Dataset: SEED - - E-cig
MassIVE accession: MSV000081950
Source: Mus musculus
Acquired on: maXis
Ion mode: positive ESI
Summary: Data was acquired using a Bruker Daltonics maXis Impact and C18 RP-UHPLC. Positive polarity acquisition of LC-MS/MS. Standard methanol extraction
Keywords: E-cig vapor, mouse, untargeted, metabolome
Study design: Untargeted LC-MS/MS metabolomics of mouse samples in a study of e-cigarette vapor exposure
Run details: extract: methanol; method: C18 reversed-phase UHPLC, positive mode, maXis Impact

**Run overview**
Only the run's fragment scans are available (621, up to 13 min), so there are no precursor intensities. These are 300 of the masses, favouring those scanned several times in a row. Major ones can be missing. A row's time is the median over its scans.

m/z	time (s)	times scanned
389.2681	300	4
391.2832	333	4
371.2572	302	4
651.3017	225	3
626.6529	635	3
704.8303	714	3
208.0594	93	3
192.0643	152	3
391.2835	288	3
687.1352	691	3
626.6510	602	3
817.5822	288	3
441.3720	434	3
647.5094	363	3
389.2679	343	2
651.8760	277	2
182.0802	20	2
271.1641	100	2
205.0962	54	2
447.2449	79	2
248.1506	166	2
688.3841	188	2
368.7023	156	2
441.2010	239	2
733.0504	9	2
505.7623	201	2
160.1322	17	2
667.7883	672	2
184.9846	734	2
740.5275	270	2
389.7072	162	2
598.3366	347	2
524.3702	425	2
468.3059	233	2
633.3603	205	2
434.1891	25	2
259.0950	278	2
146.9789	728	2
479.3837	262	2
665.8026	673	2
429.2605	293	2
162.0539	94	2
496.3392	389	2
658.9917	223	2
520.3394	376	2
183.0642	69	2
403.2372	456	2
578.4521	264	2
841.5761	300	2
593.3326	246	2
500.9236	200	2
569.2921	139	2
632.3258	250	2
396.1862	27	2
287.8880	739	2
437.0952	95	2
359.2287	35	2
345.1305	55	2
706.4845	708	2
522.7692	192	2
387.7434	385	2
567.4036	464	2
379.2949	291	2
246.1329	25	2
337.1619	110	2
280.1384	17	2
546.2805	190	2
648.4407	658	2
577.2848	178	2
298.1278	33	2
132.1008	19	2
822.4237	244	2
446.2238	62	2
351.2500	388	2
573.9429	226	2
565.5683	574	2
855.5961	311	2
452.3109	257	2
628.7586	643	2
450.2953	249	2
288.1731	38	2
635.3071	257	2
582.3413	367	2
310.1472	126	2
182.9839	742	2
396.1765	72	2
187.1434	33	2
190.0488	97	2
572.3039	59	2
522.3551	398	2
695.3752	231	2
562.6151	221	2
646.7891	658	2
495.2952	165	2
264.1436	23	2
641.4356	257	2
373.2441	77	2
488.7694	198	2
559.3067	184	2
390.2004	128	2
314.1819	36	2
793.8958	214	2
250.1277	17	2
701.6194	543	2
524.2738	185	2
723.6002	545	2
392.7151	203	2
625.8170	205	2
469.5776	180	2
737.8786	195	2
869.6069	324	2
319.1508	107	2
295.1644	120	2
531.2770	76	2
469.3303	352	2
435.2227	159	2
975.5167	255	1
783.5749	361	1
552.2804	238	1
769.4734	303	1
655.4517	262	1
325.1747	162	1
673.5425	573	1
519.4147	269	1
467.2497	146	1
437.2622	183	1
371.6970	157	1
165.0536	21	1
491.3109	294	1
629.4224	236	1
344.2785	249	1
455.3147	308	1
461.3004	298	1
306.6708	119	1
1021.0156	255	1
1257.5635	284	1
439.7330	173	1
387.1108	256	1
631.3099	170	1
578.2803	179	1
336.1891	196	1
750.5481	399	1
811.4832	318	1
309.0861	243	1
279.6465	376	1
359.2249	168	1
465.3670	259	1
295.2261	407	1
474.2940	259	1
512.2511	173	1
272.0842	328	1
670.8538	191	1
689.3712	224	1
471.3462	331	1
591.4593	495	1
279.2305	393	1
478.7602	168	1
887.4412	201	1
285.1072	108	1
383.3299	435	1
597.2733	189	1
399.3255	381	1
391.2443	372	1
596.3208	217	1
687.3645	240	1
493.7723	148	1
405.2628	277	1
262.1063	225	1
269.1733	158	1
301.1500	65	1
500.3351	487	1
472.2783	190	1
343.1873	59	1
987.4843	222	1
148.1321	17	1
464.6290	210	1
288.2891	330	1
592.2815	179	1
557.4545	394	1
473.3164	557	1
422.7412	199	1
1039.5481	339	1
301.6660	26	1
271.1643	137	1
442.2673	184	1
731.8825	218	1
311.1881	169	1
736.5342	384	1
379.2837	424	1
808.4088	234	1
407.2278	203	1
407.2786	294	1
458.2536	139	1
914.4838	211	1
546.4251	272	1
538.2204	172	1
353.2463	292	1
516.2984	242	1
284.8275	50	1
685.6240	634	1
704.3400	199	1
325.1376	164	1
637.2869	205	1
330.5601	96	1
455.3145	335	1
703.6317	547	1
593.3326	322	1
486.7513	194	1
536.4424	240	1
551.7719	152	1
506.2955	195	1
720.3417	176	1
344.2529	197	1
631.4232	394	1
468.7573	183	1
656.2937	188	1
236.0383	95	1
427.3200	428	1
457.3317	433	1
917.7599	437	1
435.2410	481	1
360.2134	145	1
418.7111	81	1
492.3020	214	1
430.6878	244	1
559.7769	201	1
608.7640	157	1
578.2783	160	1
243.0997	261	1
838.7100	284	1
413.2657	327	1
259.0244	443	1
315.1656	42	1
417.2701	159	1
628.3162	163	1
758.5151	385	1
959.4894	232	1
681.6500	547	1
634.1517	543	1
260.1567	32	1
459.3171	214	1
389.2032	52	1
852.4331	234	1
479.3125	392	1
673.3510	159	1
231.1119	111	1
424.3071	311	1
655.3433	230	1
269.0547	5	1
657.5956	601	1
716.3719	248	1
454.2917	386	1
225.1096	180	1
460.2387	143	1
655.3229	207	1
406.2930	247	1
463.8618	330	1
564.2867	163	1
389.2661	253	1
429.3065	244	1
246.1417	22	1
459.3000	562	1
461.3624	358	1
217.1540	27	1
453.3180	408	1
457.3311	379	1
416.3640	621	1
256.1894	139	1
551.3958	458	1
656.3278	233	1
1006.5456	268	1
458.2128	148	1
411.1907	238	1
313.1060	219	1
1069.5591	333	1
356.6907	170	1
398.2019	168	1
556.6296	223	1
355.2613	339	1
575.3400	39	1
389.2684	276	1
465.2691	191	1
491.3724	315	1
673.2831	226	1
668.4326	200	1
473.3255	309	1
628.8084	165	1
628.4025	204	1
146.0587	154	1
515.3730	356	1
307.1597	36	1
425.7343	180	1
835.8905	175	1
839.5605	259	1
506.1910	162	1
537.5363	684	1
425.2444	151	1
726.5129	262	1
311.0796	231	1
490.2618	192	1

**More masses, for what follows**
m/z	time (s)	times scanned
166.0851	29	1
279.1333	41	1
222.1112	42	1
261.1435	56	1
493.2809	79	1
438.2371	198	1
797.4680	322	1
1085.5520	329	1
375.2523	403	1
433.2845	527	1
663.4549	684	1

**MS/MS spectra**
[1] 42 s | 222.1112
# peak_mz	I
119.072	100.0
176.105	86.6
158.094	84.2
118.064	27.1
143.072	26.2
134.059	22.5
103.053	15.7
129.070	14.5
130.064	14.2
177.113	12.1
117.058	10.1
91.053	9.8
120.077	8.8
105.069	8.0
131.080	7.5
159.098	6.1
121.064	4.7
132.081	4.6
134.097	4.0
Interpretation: Tentatively 2-(2-oxopropylamino)-3-phenylpropanoic acid, CC(=O)CNC(Cc1ccccc1)C(=O)O (C12H15NO3, [M+H]+). Estimated probability 0.63. Class: Carboxylic acids and derivatives.
Annotated peaks:
176.105: C11H14NO+
158.094: C11H12N+
134.059: C8H8NO+
132.081: C9H10N+
130.064: C9H8N+
129.070: C10H9+
121.064: C8H9O+
118.064: C8H8N+
105.069: C8H9+
103.053: C8H7+
91.053: C7H7+
Structure candidates for C12H15NO3 [M+H]+, most likely first:
2-(2-oxopropylamino)-3-phenylpropanoic acid, CC(=O)CNC(Cc1ccccc1)C(=O)O (0.63)
something else (0.37)

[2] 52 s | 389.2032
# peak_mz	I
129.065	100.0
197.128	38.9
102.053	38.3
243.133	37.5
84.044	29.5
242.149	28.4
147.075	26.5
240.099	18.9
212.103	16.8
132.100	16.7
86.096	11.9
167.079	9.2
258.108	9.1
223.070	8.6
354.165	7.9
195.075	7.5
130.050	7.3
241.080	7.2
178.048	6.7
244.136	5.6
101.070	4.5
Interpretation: Tentatively Glu-Gln-Leu, CC(C)CC(NC(=O)C(CCC(N)=O)NC(=O)C(N)CCC(=O)O)C(=O)O or a related isomer (C16H28N4O7, [M+H]+). Estimated probability 0.51. Class: Carboxylic acids and derivatives.
Annotated peaks:
354.165: C16H24N3O6+
243.133: C11H19N2O4+
242.149: C11H20N3O3+
241.080: C10H13N2O5+
240.099: C15H14NO2+
197.128: C10H17N2O2+
195.075: C9H11N2O3+
178.048: C9H8NO3+
167.079: C8H11N2O2+
147.075: C5H11N2O3+
132.100: C6H14NO2+
129.065: C5H9N2O2+
101.070: C4H9N2O+
86.096: C5H12N+
84.044: C4H6NO+
Structure candidates for C16H28N4O7 [M+H]+, most likely first:
Glu-Gln-Leu, CC(C)CC(NC(=O)C(CCC(N)=O)NC(=O)C(N)CCC(=O)O)C(=O)O (0.24)
Glu-Gln-Ile, CCC(C)C(NC(=O)C(CCC(N)=O)NC(=O)C(N)CCC(=O)O)C(=O)O (0.06)
Gln-Glu-Leu, CC(C)CC(NC(=O)C(CCC(=O)O)NC(=O)C(N)CCC(N)=O)C(=O)O (0.03)
something else (0.67)

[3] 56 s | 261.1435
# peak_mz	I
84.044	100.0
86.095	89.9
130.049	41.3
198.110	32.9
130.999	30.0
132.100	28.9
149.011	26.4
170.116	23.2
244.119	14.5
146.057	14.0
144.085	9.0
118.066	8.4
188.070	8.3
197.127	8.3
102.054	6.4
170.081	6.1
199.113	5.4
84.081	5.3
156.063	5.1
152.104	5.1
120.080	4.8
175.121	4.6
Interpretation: Tentatively gamma-Glutamylleucine, CC(C)CC(NC(=O)CCC(N)C(=O)O)C(=O)O or a related isomer (C11H20N2O5, [M+H]+). Estimated probability 0.55. Class: Carboxylic acids and derivatives.
Annotated peaks:
198.110: C10H16NO3+
197.127: C10H17N2O2+
170.116: C9H16NO2+
156.063: C7H10NO3+
132.100: C6H14NO2+
130.049: C5H8NO3+
120.080: C8H10N+
102.054: C4H8NO2+
86.095: C5H12N+
84.081: C5H10N+
84.044: C4H6NO+

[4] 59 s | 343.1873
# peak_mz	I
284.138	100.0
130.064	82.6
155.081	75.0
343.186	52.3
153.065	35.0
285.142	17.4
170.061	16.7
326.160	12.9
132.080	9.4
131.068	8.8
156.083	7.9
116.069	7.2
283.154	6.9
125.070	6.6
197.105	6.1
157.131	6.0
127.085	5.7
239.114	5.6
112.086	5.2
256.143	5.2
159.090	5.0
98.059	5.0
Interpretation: Tentatively NC(N)=NCCCC1NC(=O)C(Cc2c[nH]c3ccccc23)NC1=O or a related isomer (C17H22N6O2, [M+H]+). Estimated probability 0.54. Class: Indoles and derivatives.
Annotated peaks:
343.186: precursor
326.160: C17H20N5O2+
284.138: C16H18N3O2+
283.154: C16H19N4O+
256.143: C15H18N3O+
197.105: C13H13N2+
159.090: C10H11N2+
157.131: C8H17N2O+
155.081: C7H11N2O2+
153.065: C7H9N2O2+
132.080: C9H10N+
130.064: C9H8N+
127.085: C6H11N2O+
125.070: C6H9N2O+
116.069: C5H10NO2+
112.086: C5H10N3+
98.059: C5H8NO+

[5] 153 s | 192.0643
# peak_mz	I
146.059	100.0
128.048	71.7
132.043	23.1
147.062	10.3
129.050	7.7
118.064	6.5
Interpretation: [M+H]+ of (2-oxo-2,3-dihydro-1H-indol-3-yl)acetic acid (C10H9NO3); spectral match. c1ccc2c(c1)N=C(O)C2CC(=O)O Alternative with the same formula: 2-oxo-1,2,3,4-tetrahydroquinoline-4-carboxylic acid (O=C1CC(C(=O)O)c2ccccc2N1). Class: Indoles and derivatives.
Annotated peaks:
146.059: C9H8NO+
132.043: C8H6NO+
128.048: C9H6N+
118.064: C8H8N+

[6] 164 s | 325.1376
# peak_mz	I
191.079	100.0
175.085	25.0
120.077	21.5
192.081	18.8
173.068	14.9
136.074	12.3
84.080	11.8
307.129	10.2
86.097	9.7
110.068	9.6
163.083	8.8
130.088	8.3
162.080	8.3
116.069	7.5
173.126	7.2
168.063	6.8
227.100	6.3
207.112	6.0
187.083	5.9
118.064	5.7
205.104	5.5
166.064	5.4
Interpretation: Tentatively Quinoxalinedione + 2Methyl +, Cc1cc2[nH]c(=O)c(=O)n(CC(O)C(O)C(O)CO)c2cc1C (C15H20N2O6, [M+H]+). Estimated probability 0.69.
Annotated peaks:
307.129: C15H19N2O5+
227.100: C10H15N2O4+
207.112: C11H15N2O2+
205.104: C9H17O5+
191.079: C10H11N2O2+
175.085: C10H11N2O+
173.126: C8H17N2O2+
173.068: C10H9N2O+
168.063: C8H10NO3+
166.064: C12H8N+
136.074: C8H10NO+
118.064: C8H8N+
116.069: C5H10NO2+
86.097: C5H12N+
84.080: C5H10N+
Structure candidates for C15H20N2O6 [M+H]+, most likely first:
Quinoxalinedione + 2Methyl +, Cc1cc2[nH]c(=O)c(=O)n(CC(O)C(O)C(O)CO)c2cc1C (0.69)
Cc1cc2[nH]c(=O)c(=O)[nH]c2c(CC(O)C(O)C(O)CO)c1C (0.04)
something else (0.27)

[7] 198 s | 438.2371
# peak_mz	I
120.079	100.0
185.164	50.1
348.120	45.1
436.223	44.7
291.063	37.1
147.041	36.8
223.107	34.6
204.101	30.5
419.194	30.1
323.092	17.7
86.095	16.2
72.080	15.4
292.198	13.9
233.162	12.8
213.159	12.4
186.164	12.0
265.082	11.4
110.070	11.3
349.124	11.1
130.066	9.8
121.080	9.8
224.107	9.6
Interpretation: Tentatively Dicoumaroyl Spermidine, O=C(C=Cc1ccc(O)cc1)NCCCCNCCCNC(=O)C=Cc1ccc(O)cc1 or a related isomer (C25H31N3O4, [M+H]+). A better scan would help confirm this. Estimated probability 0.57.
Annotated peaks:
292.198: C16H26N3O2+
233.162: C14H21N2O+
224.107: C15H14NO+
223.107: C11H15N2O3+
213.159: C11H21N2O2+
204.101: C12H14NO2+
185.164: C10H21N2O+
120.079: C8H10N+
110.070: C5H8N3+
86.095: C5H12N+
72.080: C4H10N+
Structure candidates for C25H31N3O4 [M+H]+, most likely first:
Dicoumaroyl Spermidine, O=C(C=Cc1ccc(O)cc1)NCCCCNCCCNC(=O)C=Cc1ccc(O)cc1 (0.43)
O=C1CC(c2ccc(O)cc2)NCCCN(C(=O)C=Cc2ccc(O)cc2)CCCCN1 (0.07)
O=C1CC(c2ccc(O)cc2)NCCCCN(C(=O)C=Cc2ccc(O)cc2)CCCN1 (in silico) (0.03)
something else (0.47)

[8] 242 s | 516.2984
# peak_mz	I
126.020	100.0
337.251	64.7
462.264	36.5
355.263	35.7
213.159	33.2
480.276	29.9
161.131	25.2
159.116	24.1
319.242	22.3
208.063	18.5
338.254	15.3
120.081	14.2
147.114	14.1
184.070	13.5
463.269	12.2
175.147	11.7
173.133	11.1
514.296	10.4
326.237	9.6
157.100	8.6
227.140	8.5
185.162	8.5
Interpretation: C26H45NO7S, [M+H]+: taurohyocholic acid or an isomer (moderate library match). CC(CCC(=O)NCCS(=O)(=O)O)C1CCC2C3C(O)C(O)C4CC(O)CCC4(C)C3CCC12C. Compound class: Lipids and lipid-like molecules > Steroids and steroid derivatives.
Annotated peaks:
480.276: C26H42NO5S+
462.264: C26H40NO4S+
227.140: C16H19O+
208.063: C7H14NO4S+
175.147: C13H19+
173.133: C10H21S+
161.131: C12H17+
159.116: C12H15+
157.100: C12H13+
126.020: C2H8NO3S+

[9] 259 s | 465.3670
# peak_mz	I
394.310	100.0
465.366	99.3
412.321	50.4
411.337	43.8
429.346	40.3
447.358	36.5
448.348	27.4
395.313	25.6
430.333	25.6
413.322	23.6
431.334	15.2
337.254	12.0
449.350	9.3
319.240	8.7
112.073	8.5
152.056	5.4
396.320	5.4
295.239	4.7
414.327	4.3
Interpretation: [M+H]+ of C27H48N2O4: 1,3-diaminopropane-CA, CC(CCC(=O)NCCCN)C1CCC2C3C(O)CC4CC(O)CCC4(C)C3CC(O)C12C, or an isomer much like it. Estimated probability 0.92. Class: Steroids and steroid derivatives.
Annotated peaks:
465.366: precursor
447.358: C27H47N2O3+
429.346: C27H45N2O2+
411.337: C27H43N2O+
394.310: C27H40NO+
319.240: C24H31+
Structure candidates for C27H48N2O4 [M+H]+, most likely first:
1,3-diaminopropane-CA, CC(CCC(=O)NCCCN)C1CCC2C3C(O)CC4CC(O)CCC4(C)C3CC(O)C12C (0.36)
CC(CCC(=O)NCCCN)C1CCC2C3C(O)C(O)C4CC(O)CCC4(C)C3CCC12C (in silico) (0.03)
something else (0.61)

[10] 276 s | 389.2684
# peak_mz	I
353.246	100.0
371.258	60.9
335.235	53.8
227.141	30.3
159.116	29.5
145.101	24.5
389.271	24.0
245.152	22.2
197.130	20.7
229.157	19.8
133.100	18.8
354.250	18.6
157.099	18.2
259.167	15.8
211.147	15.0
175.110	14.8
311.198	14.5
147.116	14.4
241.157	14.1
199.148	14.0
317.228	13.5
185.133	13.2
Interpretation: Tentatively 7-Ketodeoxycholic acid, CC(CCC(=O)O)C1CCC2C3C(=O)CC4CC(O)CCC4(C)C3CC(O)C12C (C24H38O5, [M+H-H2O]+). Estimated probability 0.68. Class: Steroids and steroid derivatives.
Annotated peaks:
371.258: C24H35O3+
353.246: C24H33O2+
335.235: C24H31O+
311.198: C21H27O2+
259.167: C17H23O2+
245.152: C16H21O2+
241.157: C17H21O+
229.157: C16H21O+
227.141: C16H19O+
211.147: C16H19+
199.148: C15H19+
197.130: C15H17+
175.110: C12H15O+
159.116: C12H15+
157.099: C12H13+
147.116: C11H15+
145.101: C11H13+
133.100: C10H13+
Structure candidates, most likely first:
7-Ketodeoxycholic acid, CC(CCC(=O)O)C1CCC2C3C(=O)CC4CC(O)CCC4(C)C3CC(O)C12C as [M+H-H2O]+ (0.68)
CC(CCC(=O)O)C1CCC2C3=CCC4CC(O)CCC4(C)C3=CC(O)C21C as [M+H]+ (0.04)
something else (0.28)

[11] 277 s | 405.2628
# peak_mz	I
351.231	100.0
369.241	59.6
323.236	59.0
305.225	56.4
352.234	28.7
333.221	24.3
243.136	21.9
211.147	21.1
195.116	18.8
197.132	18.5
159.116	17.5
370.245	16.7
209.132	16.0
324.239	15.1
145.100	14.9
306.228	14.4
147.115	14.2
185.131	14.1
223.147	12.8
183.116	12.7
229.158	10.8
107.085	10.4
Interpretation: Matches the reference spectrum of 3a-7,12-diketo-cholanic-acid. Formula C24H36O5, ion [M+H]+, structure C(CC(=O)O)C(C)C1CCC2C3C(=O)CC4CC(O)CCC4(C)C3CC(=O)C12C. Compound class: Steroids and steroid derivatives.
Annotated peaks:
369.241: C24H33O3+
351.231: C24H31O2+
333.221: C24H29O+
323.236: C23H31O+
305.225: C23H29+
243.136: C16H19O2+
229.158: C16H21O+
211.147: C16H19+
209.132: C16H17+
197.132: C15H17+
195.116: C15H15+
185.131: C14H17+
183.116: C14H15+
159.116: C12H15+
147.115: C11H15+
145.100: C11H13+
107.085: C8H11+

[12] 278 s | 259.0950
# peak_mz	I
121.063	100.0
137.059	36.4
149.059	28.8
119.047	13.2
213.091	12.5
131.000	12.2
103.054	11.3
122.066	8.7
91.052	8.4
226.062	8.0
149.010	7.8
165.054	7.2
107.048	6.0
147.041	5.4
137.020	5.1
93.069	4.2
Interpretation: O-Desmethylangolensin, CC(C(=O)c1ccc(O)cc1O)c1ccc(O)cc1; C15H14O4, [M+H]+. No standard was run. Estimated probability 0.91. Class: Stilbenes.
Annotated peaks:
213.091: C14H13O2+
165.054: C9H9O3+
149.059: C9H9O2+
137.059: C8H9O2+
121.063: C8H9O+
119.047: C8H7O+
107.048: C7H7O+
103.054: C8H7+
93.069: C7H9+
91.052: C7H7+ benzyl/tropylium
Structure candidates for C15H14O4 [M+H]+, most likely first:
O-Desmethylangolensin, CC(C(=O)c1ccc(O)cc1O)c1ccc(O)cc1 (0.91)
something else (0.09)

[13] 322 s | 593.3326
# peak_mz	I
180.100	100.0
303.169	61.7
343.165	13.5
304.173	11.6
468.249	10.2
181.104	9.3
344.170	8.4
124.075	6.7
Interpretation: Tentatively Urobilinogen, CCC1=C(C)C(Cc2[nH]c(Cc3[nH]c(CC4NC(=O)C(C)=C4CC)c(C)c3CCC(=O)O)c(CCC(=O)O)c2C)NC1=O (C33H44N4O6, [M+H]+). Estimated probability 0.65. Class: Tetrapyrroles and derivatives.
Annotated peaks:
180.100: C10H14NO2+
124.075: C7H10NO+
Structure candidates for C33H44N4O6 [M+H]+, most likely first:
Urobilinogen, CCC1=C(C)C(Cc2[nH]c(Cc3[nH]c(CC4NC(=O)C(C)=C4CC)c(C)c3CCC(=O)O)c(CCC(=O)O)c2C)NC1=O (0.65)
CCC1=C(C)C(Cc2[nH]c(Cc3[nH]c(CC4NC(=O)C(CC)=C4C)c(C)c3CCC(=O)O)c(CCC(=O)O)c2C)NC1=O (0.06)
something else (0.29)

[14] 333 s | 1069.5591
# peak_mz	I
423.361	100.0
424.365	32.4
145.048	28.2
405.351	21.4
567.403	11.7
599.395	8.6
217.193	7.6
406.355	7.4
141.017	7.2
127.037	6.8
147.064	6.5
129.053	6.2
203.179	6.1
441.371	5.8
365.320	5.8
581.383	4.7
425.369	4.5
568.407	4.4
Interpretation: Likely Soyasaponin bg, CC1=C(O)C(=O)CC(OC2CC(C)(C)CC3C4=CCC5C6(C)CCC(OC7OC(C(=O)O)C(O)C(O)C7OC7OC(CO)C(O)C(O)C7OC7OC(C)C(O)C(O)C7O)C(C)(CO)C6CCC5(C)C4(C)CCC23C)O1 or a close isomer (C54H84O21, [M+H]+). Estimated probability 0.72.
Annotated peaks:
441.371: C30H49O2+
423.361: C30H47O+
365.320: C27H41+
217.193: C16H25+
203.179: C15H23+
147.064: C6H11O4+
145.048: C6H9O4+
141.017: C6H5O4+
129.053: C6H9O3+
127.037: C6H7O3+

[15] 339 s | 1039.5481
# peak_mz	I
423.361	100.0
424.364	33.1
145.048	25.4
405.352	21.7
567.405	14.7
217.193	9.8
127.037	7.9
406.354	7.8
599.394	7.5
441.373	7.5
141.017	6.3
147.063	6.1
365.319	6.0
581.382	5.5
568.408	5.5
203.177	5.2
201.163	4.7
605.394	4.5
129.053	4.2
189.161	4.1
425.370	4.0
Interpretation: Likely 3-Rha(1-2)Ara(1-2)GluA-22-DDMP Soyasaponenol B (NMR), CC1=C(O)C(=O)CC(OC2CC(C)(C)CC3C4=CCC5C6(C)CCC(OC7OC(C(=O)O)C(O)C(O)C7OC7OCC(O)C(O)C7OC7OC(C)C(O)C(O)C7O)C(C)(CO)C6CCC5(C)C4(C)CCC23C)O1 or a close isomer (C53H82O20, [M+H]+). Estimated probability 0.80. Class: Organooxygen compounds.
Annotated peaks:
441.373: C30H49O2+
423.361: C30H47O+
365.319: C27H41+
217.193: C16H25+
203.177: C15H23+
201.163: C15H21+
189.161: C14H21+
147.063: C6H11O4+
145.048: C6H9O4+
141.017: C6H5O4+
129.053: C6H9O3+
127.037: C6H7O3+

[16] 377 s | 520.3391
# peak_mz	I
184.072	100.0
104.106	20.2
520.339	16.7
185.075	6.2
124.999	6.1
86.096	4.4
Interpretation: Lipid: LPC 18:2 (C26H50NO7P, [M+H]+).
Annotated peaks:
520.339: precursor
184.072: C5H15NO4P+
124.999: C2H6O4P+
104.106: C5H14NO+
86.096: C5H12N+

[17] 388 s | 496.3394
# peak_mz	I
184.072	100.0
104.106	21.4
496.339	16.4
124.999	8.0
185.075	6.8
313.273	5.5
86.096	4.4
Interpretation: [M+H]+ of LPC 16:0, C24H50NO7P (rule-based lipid annotation). The spectrum gives chain length, not branching or attachment site.
Annotated peaks:
496.339: precursor
313.273: C19H37O3+
184.072: C5H15NO4P+
124.999: C2H6O4P+
104.106: C5H14NO+
86.096: C5H12N+

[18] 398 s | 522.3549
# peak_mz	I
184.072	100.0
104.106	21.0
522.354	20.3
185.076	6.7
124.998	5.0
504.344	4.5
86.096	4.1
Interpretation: Lipid: LPC 18:1 (C26H52NO7P, [M+H]+).
Annotated peaks:
522.354: precursor
504.344: C26H51NO6P+
184.072: C5H15NO4P+
124.998: C2H6O4P+
104.106: C5H14NO+
86.096: C5H12N+

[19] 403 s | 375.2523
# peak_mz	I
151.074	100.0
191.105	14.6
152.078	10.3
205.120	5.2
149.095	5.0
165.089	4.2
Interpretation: Tentatively CC(=CCCC1(C)CCc2cc(O)c(C)c(C)c2O1)CCCC(C)C(=O)O (C23H34O4, [M+H]+). Estimated probability 0.58.
Annotated peaks:
205.120: C13H17O2+
191.105: C12H15O2+
165.089: C10H13O2+
151.074: C9H11O2+
149.095: C10H13O+
Structure candidates for C23H34O4 [M+H]+, most likely first:
CC(=CCCC1(C)CCc2cc(O)c(C)c(C)c2O1)CCCC(C)C(=O)O (0.58)
something else (0.42)

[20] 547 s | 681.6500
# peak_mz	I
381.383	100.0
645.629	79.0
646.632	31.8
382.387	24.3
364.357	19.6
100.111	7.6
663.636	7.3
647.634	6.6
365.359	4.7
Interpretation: Tentatively CCCCCCC(O)CCCCCCCCCCC(=O)NCCCCCCNC(=O)CCCCCCCCCCC(O)CCCCCC or a related isomer (C42H84N2O4, [M+H]+). Estimated probability 0.51. Class: Fatty Acyls.
Annotated peaks:
663.636: C42H83N2O3+
645.629: C42H81N2O2+
381.383: C24H49N2O+
364.357: C24H46NO+
100.111: C6H14N+

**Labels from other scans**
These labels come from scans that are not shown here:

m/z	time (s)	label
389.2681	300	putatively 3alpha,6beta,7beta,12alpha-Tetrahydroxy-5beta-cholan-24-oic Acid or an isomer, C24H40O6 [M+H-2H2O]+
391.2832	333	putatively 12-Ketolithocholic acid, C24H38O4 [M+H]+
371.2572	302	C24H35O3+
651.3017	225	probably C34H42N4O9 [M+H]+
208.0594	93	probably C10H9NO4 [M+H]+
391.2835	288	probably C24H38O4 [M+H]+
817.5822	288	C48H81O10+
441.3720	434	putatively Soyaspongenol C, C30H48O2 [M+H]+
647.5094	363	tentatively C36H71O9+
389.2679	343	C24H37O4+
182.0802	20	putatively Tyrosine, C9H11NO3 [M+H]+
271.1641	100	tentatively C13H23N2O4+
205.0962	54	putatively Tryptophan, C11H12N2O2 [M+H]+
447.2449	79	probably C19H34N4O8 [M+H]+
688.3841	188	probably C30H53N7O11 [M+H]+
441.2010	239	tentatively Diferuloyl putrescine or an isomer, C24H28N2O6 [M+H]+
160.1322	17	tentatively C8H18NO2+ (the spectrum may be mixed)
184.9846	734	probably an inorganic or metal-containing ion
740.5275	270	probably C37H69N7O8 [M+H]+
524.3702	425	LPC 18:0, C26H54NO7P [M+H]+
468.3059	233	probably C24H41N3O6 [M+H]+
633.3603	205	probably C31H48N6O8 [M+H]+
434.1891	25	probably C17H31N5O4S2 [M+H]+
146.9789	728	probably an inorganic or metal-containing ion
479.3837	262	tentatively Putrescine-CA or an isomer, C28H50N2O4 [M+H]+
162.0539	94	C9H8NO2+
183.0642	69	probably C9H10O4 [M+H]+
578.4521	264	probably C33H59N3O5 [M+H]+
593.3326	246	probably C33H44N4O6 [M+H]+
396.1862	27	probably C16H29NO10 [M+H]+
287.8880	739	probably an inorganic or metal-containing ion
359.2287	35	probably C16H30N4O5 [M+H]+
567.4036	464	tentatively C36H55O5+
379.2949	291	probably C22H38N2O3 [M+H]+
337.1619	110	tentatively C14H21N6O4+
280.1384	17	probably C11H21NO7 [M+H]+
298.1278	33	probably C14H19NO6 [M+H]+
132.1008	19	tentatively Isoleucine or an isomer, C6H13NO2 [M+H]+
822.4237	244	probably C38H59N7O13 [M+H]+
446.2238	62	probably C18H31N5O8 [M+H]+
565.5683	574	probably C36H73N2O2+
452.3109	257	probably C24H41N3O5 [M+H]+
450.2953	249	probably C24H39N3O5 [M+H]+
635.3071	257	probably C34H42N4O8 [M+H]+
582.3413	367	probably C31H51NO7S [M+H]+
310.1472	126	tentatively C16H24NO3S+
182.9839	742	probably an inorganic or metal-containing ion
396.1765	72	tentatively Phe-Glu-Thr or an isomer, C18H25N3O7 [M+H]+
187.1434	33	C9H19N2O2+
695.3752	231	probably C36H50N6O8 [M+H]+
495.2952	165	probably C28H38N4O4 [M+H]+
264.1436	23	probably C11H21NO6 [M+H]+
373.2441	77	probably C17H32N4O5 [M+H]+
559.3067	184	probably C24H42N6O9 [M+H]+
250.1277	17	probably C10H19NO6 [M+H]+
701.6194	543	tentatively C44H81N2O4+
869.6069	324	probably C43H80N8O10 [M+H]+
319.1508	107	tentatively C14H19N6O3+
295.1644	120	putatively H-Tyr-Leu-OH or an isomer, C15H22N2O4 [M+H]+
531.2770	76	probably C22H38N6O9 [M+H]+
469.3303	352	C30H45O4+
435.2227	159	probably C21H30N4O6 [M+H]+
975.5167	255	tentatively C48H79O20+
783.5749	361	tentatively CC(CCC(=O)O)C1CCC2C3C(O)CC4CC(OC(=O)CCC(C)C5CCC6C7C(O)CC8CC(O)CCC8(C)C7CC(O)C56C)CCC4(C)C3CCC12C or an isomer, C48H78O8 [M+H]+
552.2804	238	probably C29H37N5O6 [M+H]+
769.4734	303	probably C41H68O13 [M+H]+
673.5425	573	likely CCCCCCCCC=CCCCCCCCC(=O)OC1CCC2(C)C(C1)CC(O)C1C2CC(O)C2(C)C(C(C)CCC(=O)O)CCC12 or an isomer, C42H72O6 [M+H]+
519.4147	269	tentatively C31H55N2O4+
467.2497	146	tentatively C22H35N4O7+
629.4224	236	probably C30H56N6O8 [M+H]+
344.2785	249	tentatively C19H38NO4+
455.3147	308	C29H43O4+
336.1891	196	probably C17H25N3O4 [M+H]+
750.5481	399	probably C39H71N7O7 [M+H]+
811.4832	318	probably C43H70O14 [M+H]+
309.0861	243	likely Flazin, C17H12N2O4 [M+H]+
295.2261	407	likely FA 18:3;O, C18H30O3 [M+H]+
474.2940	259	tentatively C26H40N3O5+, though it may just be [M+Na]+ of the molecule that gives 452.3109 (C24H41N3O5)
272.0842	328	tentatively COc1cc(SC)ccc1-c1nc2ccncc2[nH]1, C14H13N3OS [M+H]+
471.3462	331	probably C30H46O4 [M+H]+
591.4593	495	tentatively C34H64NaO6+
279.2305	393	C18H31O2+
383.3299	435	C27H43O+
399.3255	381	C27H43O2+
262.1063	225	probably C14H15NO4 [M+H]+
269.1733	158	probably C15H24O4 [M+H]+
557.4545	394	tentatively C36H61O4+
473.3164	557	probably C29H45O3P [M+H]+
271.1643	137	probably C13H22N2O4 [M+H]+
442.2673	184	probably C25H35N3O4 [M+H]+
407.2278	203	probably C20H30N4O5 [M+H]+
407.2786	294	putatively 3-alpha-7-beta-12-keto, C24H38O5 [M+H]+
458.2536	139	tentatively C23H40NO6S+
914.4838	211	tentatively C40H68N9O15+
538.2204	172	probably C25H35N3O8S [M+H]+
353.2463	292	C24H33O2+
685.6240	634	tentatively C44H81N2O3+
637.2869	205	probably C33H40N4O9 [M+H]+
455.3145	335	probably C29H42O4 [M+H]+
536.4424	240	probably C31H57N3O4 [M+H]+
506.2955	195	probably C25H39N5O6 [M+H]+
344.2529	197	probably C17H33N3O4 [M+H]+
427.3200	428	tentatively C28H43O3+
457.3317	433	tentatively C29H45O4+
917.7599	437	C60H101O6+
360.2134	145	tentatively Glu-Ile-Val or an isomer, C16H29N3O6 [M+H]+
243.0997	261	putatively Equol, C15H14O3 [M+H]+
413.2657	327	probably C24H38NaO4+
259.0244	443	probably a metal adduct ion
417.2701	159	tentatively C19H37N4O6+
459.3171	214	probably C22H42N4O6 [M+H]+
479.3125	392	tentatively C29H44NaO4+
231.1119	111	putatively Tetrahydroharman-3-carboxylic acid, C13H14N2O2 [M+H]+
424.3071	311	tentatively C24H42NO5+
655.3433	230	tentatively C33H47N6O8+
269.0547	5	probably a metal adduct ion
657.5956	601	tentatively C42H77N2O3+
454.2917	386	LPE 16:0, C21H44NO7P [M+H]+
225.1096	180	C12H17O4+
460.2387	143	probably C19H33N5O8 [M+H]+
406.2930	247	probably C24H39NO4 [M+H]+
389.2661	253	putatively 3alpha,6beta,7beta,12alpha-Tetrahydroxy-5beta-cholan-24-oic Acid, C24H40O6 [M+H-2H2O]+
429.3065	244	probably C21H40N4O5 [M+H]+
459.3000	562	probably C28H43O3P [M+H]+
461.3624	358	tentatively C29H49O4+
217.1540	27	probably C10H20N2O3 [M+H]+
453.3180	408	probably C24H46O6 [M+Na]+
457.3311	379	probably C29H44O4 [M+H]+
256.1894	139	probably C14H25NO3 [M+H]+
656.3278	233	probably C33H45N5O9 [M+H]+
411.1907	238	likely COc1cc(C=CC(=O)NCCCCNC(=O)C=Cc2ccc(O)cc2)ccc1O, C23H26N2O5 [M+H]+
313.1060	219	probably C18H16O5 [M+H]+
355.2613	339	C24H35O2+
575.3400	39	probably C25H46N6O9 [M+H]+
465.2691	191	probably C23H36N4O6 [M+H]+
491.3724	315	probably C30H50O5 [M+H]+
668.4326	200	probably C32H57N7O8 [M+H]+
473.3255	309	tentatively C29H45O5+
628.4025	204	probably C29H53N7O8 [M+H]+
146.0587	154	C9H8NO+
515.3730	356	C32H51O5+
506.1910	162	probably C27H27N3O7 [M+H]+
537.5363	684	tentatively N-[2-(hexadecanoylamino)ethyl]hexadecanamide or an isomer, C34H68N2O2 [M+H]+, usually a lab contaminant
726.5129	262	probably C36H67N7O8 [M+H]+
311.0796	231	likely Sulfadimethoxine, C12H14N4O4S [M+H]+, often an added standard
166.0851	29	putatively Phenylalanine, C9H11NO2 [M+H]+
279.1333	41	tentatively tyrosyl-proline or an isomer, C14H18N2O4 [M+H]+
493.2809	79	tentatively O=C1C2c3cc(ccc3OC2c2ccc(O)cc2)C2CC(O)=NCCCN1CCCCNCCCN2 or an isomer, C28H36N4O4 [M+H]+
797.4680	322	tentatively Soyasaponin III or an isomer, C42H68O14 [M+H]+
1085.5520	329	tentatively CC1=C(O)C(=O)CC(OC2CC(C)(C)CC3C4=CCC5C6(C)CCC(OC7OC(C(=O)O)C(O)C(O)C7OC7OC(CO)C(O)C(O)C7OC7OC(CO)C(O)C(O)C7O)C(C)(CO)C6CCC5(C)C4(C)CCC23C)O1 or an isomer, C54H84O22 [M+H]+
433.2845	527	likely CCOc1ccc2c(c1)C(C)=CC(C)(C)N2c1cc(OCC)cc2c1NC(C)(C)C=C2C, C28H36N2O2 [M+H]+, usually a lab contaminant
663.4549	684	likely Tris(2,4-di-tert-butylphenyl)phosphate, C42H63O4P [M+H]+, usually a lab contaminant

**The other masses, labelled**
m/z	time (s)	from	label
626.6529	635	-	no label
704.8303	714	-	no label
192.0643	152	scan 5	putatively (2-oxo-2,3-dihydro-1H-indol-3-yl)acetic acid or an isomer, C10H9NO3 [M+H]+
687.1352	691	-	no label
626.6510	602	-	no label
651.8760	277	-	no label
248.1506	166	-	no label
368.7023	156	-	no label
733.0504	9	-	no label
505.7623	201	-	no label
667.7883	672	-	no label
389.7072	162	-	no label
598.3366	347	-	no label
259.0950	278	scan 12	O-Desmethylangolensin, C15H14O4 [M+H]+
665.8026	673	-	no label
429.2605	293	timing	probably [M+Na]+ of the molecule that gives 407.2786 (putatively 3-alpha-7-beta-12-keto)
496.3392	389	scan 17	LPC 16:0, C24H50NO7P [M+H]+
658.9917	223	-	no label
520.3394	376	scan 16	LPC 18:2, C26H50NO7P [M+H]+
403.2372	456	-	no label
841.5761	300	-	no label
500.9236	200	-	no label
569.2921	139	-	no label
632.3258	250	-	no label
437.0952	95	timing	probably [2M+Na]+ of the molecule that gives 208.0594 (C10H9NO4)
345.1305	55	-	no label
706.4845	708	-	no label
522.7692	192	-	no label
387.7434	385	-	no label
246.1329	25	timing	probably [M+H-H2O]+ of the molecule that gives 264.1436 (C11H21NO6)
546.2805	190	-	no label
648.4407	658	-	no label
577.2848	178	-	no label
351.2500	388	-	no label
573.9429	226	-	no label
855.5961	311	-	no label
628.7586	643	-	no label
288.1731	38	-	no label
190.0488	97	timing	probably [M+H-H2O]+ of the molecule that gives 208.0594 (C10H9NO4)
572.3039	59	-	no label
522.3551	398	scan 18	LPC 18:1, C26H52NO7P [M+H]+
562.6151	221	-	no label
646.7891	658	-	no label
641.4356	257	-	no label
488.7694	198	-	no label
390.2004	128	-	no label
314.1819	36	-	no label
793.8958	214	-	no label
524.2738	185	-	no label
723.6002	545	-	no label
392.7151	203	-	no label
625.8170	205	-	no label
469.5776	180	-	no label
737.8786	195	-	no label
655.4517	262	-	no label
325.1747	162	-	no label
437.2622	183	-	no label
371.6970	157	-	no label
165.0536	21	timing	probably [M+H-NH3]+ of the molecule that gives 182.0802 (putatively Tyrosine)
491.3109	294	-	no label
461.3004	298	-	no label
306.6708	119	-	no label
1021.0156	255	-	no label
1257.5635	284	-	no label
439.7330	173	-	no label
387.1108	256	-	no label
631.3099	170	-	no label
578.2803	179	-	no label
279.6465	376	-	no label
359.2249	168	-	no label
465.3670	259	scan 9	1,3-diaminopropane-CA or an isomer, C27H48N2O4 [M+H]+
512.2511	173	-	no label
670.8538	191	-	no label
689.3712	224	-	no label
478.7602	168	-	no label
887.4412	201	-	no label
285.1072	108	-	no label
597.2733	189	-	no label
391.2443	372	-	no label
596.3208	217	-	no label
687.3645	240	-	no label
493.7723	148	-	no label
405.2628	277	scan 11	putatively 3a-7,12-diketo-cholanic-acid, C24H36O5 [M+H]+
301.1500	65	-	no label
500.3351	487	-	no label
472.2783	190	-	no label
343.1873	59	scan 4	tentatively NC(N)=NCCCC1NC(=O)C(Cc2c[nH]c3ccccc23)NC1=O or an isomer, C17H22N6O2 [M+H]+
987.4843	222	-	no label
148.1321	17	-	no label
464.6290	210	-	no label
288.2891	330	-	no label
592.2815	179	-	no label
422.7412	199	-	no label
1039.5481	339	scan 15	likely 3-Rha(1-2)Ara(1-2)GluA-22-DDMP Soyasaponenol B (NMR) or an isomer, C53H82O20 [M+H]+
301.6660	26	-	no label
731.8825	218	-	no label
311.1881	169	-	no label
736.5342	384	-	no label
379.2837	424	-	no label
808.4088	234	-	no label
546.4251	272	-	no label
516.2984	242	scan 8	tentatively taurohyocholic acid or an isomer, C26H45NO7S [M+H]+
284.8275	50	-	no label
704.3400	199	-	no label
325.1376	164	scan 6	tentatively Quinoxalinedione + 2Methyl +, C15H20N2O6 [M+H]+
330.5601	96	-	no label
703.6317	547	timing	probably [M+Na]+ of the molecule that gives 681.6500 (C42H84N2O4), usually a lab contaminant
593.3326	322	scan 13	tentatively Urobilinogen, C33H44N4O6 [M+H]+
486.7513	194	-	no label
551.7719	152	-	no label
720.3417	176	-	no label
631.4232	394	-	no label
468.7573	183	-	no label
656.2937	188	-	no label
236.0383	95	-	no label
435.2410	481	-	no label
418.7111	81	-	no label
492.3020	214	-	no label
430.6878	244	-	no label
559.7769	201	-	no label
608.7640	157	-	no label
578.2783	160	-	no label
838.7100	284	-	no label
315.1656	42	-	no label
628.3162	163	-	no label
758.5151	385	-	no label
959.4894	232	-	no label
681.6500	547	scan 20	tentatively CCCCCCC(O)CCCCCCCCCCC(=O)NCCCCCCNC(=O)CCCCCCCCCCC(O)CCCCCC or an isomer, C42H84N2O4 [M+H]+, usually a lab contaminant
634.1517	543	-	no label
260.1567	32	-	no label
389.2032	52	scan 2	tentatively Glu-Gln-Leu or an isomer, C16H28N4O7 [M+H]+
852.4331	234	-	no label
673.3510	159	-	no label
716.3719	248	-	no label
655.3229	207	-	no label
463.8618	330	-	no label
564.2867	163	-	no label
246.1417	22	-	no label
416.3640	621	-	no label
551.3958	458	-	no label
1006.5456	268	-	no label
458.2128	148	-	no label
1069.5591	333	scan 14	likely Soyasaponin bg or an isomer, C54H84O21 [M+H]+
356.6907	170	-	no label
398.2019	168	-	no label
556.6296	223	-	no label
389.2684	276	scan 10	tentatively 7-Ketodeoxycholic acid, C24H38O5 [M+H-H2O]+
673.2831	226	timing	probably [M+Na]+ of the molecule that gives 651.3017 (C34H42N4O9)
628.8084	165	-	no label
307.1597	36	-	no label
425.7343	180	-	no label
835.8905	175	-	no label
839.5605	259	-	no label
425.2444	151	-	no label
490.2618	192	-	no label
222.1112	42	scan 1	tentatively 2-(2-oxopropylamino)-3-phenylpropanoic acid, C12H15NO3 [M+H]+
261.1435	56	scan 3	tentatively gamma-Glutamylleucine or an isomer, C11H20N2O5 [M+H]+
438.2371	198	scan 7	tentatively Dicoumaroyl Spermidine or an isomer, C25H31N3O4 [M+H]+
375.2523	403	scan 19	tentatively CC(=CCCC1(C)CCc2cc(O)c(C)c(C)c2O1)CCCC(C)C(=O)O, C23H34O4 [M+H]+

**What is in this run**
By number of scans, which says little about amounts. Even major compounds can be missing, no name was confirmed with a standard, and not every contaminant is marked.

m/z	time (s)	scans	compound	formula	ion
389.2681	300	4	putatively 3alpha,6beta,7beta,12alpha-Tetrahydroxy-5beta-cholan-24-oic Acid or an isomer	C24H40O6	[M+H-2H2O]+
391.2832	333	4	putatively 12-Ketolithocholic acid	C24H38O4	[M+H]+
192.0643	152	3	putatively (2-oxo-2,3-dihydro-1H-indol-3-yl)acetic acid or an isomer	C10H9NO3	[M+H]+
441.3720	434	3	putatively Soyaspongenol C	C30H48O2	[M+H]+
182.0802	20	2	putatively Tyrosine	C9H11NO3	[M+H]+
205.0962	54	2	putatively Tryptophan	C11H12N2O2	[M+H]+
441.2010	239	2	tentatively Diferuloyl putrescine or an isomer	C24H28N2O6	[M+H]+
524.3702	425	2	LPC 18:0	C26H54NO7P	[M+H]+
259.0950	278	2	O-Desmethylangolensin	C15H14O4	[M+H]+
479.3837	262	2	tentatively Putrescine-CA or an isomer	C28H50N2O4	[M+H]+
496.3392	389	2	LPC 16:0	C24H50NO7P	[M+H]+
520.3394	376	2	LPC 18:2	C26H50NO7P	[M+H]+
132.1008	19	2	tentatively Isoleucine or an isomer	C6H13NO2	[M+H]+
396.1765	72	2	tentatively Phe-Glu-Thr or an isomer	C18H25N3O7	[M+H]+
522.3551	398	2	LPC 18:1	C26H52NO7P	[M+H]+
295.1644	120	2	putatively H-Tyr-Leu-OH or an isomer	C15H22N2O4	[M+H]+
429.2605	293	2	putatively 3-alpha-7-beta-12-keto	C24H38O5	probably [M+Na]+
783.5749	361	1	tentatively CC(CCC(=O)O)C1CCC2C3C(O)CC4CC(OC(=O)CCC(C)C5CCC6C7C(O)CC8CC(O)CCC8(C)C7CC(O)C56C)CCC4(C)C3CCC12C or an isomer	C48H78O8	[M+H]+
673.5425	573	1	likely CCCCCCCCC=CCCCCCCCC(=O)OC1CCC2(C)C(C1)CC(O)C1C2CC(O)C2(C)C(C(C)CCC(=O)O)CCC12 or an isomer	C42H72O6	[M+H]+
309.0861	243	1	likely Flazin	C17H12N2O4	[M+H]+
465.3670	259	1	1,3-diaminopropane-CA or an isomer	C27H48N2O4	[M+H]+
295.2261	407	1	likely FA 18:3;O	C18H30O3	[M+H]+
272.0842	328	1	tentatively COc1cc(SC)ccc1-c1nc2ccncc2[nH]1	C14H13N3OS	[M+H]+
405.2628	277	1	putatively 3a-7,12-diketo-cholanic-acid	C24H36O5	[M+H]+
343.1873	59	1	tentatively NC(N)=NCCCC1NC(=O)C(Cc2c[nH]c3ccccc23)NC1=O or an isomer	C17H22N6O2	[M+H]+
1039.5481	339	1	likely 3-Rha(1-2)Ara(1-2)GluA-22-DDMP Soyasaponenol B (NMR) or an isomer	C53H82O20	[M+H]+
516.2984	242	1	tentatively taurohyocholic acid or an isomer	C26H45NO7S	[M+H]+
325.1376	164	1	tentatively Quinoxalinedione + 2Methyl +	C15H20N2O6	[M+H]+
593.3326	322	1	tentatively Urobilinogen	C33H44N4O6	[M+H]+
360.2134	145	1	tentatively Glu-Ile-Val or an isomer	C16H29N3O6	[M+H]+
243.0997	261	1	putatively Equol	C15H14O3	[M+H]+
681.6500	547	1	tentatively CCCCCCC(O)CCCCCCCCCCC(=O)NCCCCCCNC(=O)CCCCCCCCCCC(O)CCCCCC or an isomer, usually a lab contaminant	C42H84N2O4	[M+H]+
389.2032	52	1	tentatively Glu-Gln-Leu or an isomer	C16H28N4O7	[M+H]+
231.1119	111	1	putatively Tetrahydroharman-3-carboxylic acid	C13H14N2O2	[M+H]+
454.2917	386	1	LPE 16:0	C21H44NO7P	[M+H]+
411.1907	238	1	likely COc1cc(C=CC(=O)NCCCCNC(=O)C=Cc2ccc(O)cc2)ccc1O	C23H26N2O5	[M+H]+
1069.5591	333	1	likely Soyasaponin bg or an isomer	C54H84O21	[M+H]+
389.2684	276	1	tentatively 7-Ketodeoxycholic acid	C24H38O5	[M+H-H2O]+
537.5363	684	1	tentatively N-[2-(hexadecanoylamino)ethyl]hexadecanamide or an isomer, usually a lab contaminant	C34H68N2O2	[M+H]+
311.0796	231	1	likely Sulfadimethoxine, often an added standard	C12H14N4O4S	[M+H]+
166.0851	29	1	putatively Phenylalanine	C9H11NO2	[M+H]+
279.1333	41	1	tentatively tyrosyl-proline or an isomer	C14H18N2O4	[M+H]+
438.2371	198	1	tentatively Dicoumaroyl Spermidine or an isomer	C25H31N3O4	[M+H]+
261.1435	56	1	tentatively gamma-Glutamylleucine or an isomer	C11H20N2O5	[M+H]+
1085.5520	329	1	tentatively CC1=C(O)C(=O)CC(OC2CC(C)(C)CC3C4=CCC5C6(C)CCC(OC7OC(C(=O)O)C(O)C(O)C7OC7OC(CO)C(O)C(O)C7OC7OC(CO)C(O)C(O)C7O)C(C)(CO)C6CCC5(C)C4(C)CCC23C)O1 or an isomer	C54H84O22	[M+H]+
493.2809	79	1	tentatively O=C1C2c3cc(ccc3OC2c2ccc(O)cc2)C2CC(O)=NCCCN1CCCCNCCCN2 or an isomer	C28H36N4O4	[M+H]+
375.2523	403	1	tentatively CC(=CCCC1(C)CCc2cc(O)c(C)c(C)c2O1)CCCC(C)C(=O)O	C23H34O4	[M+H]+
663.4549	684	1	likely Tris(2,4-di-tert-butylphenyl)phosphate, usually a lab contaminant	C42H63O4P	[M+H]+
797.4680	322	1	tentatively Soyasaponin III or an isomer	C42H68O14	[M+H]+
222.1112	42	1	tentatively 2-(2-oxopropylamino)-3-phenylpropanoic acid	C12H15NO3	[M+H]+
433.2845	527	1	likely CCOc1ccc2c(c1)C(C)=CC(C)(C)N2c1cc(OCC)cc2c1NC(C)(C)C=C2C, usually a lab contaminant	C28H36N2O2	[M+H]+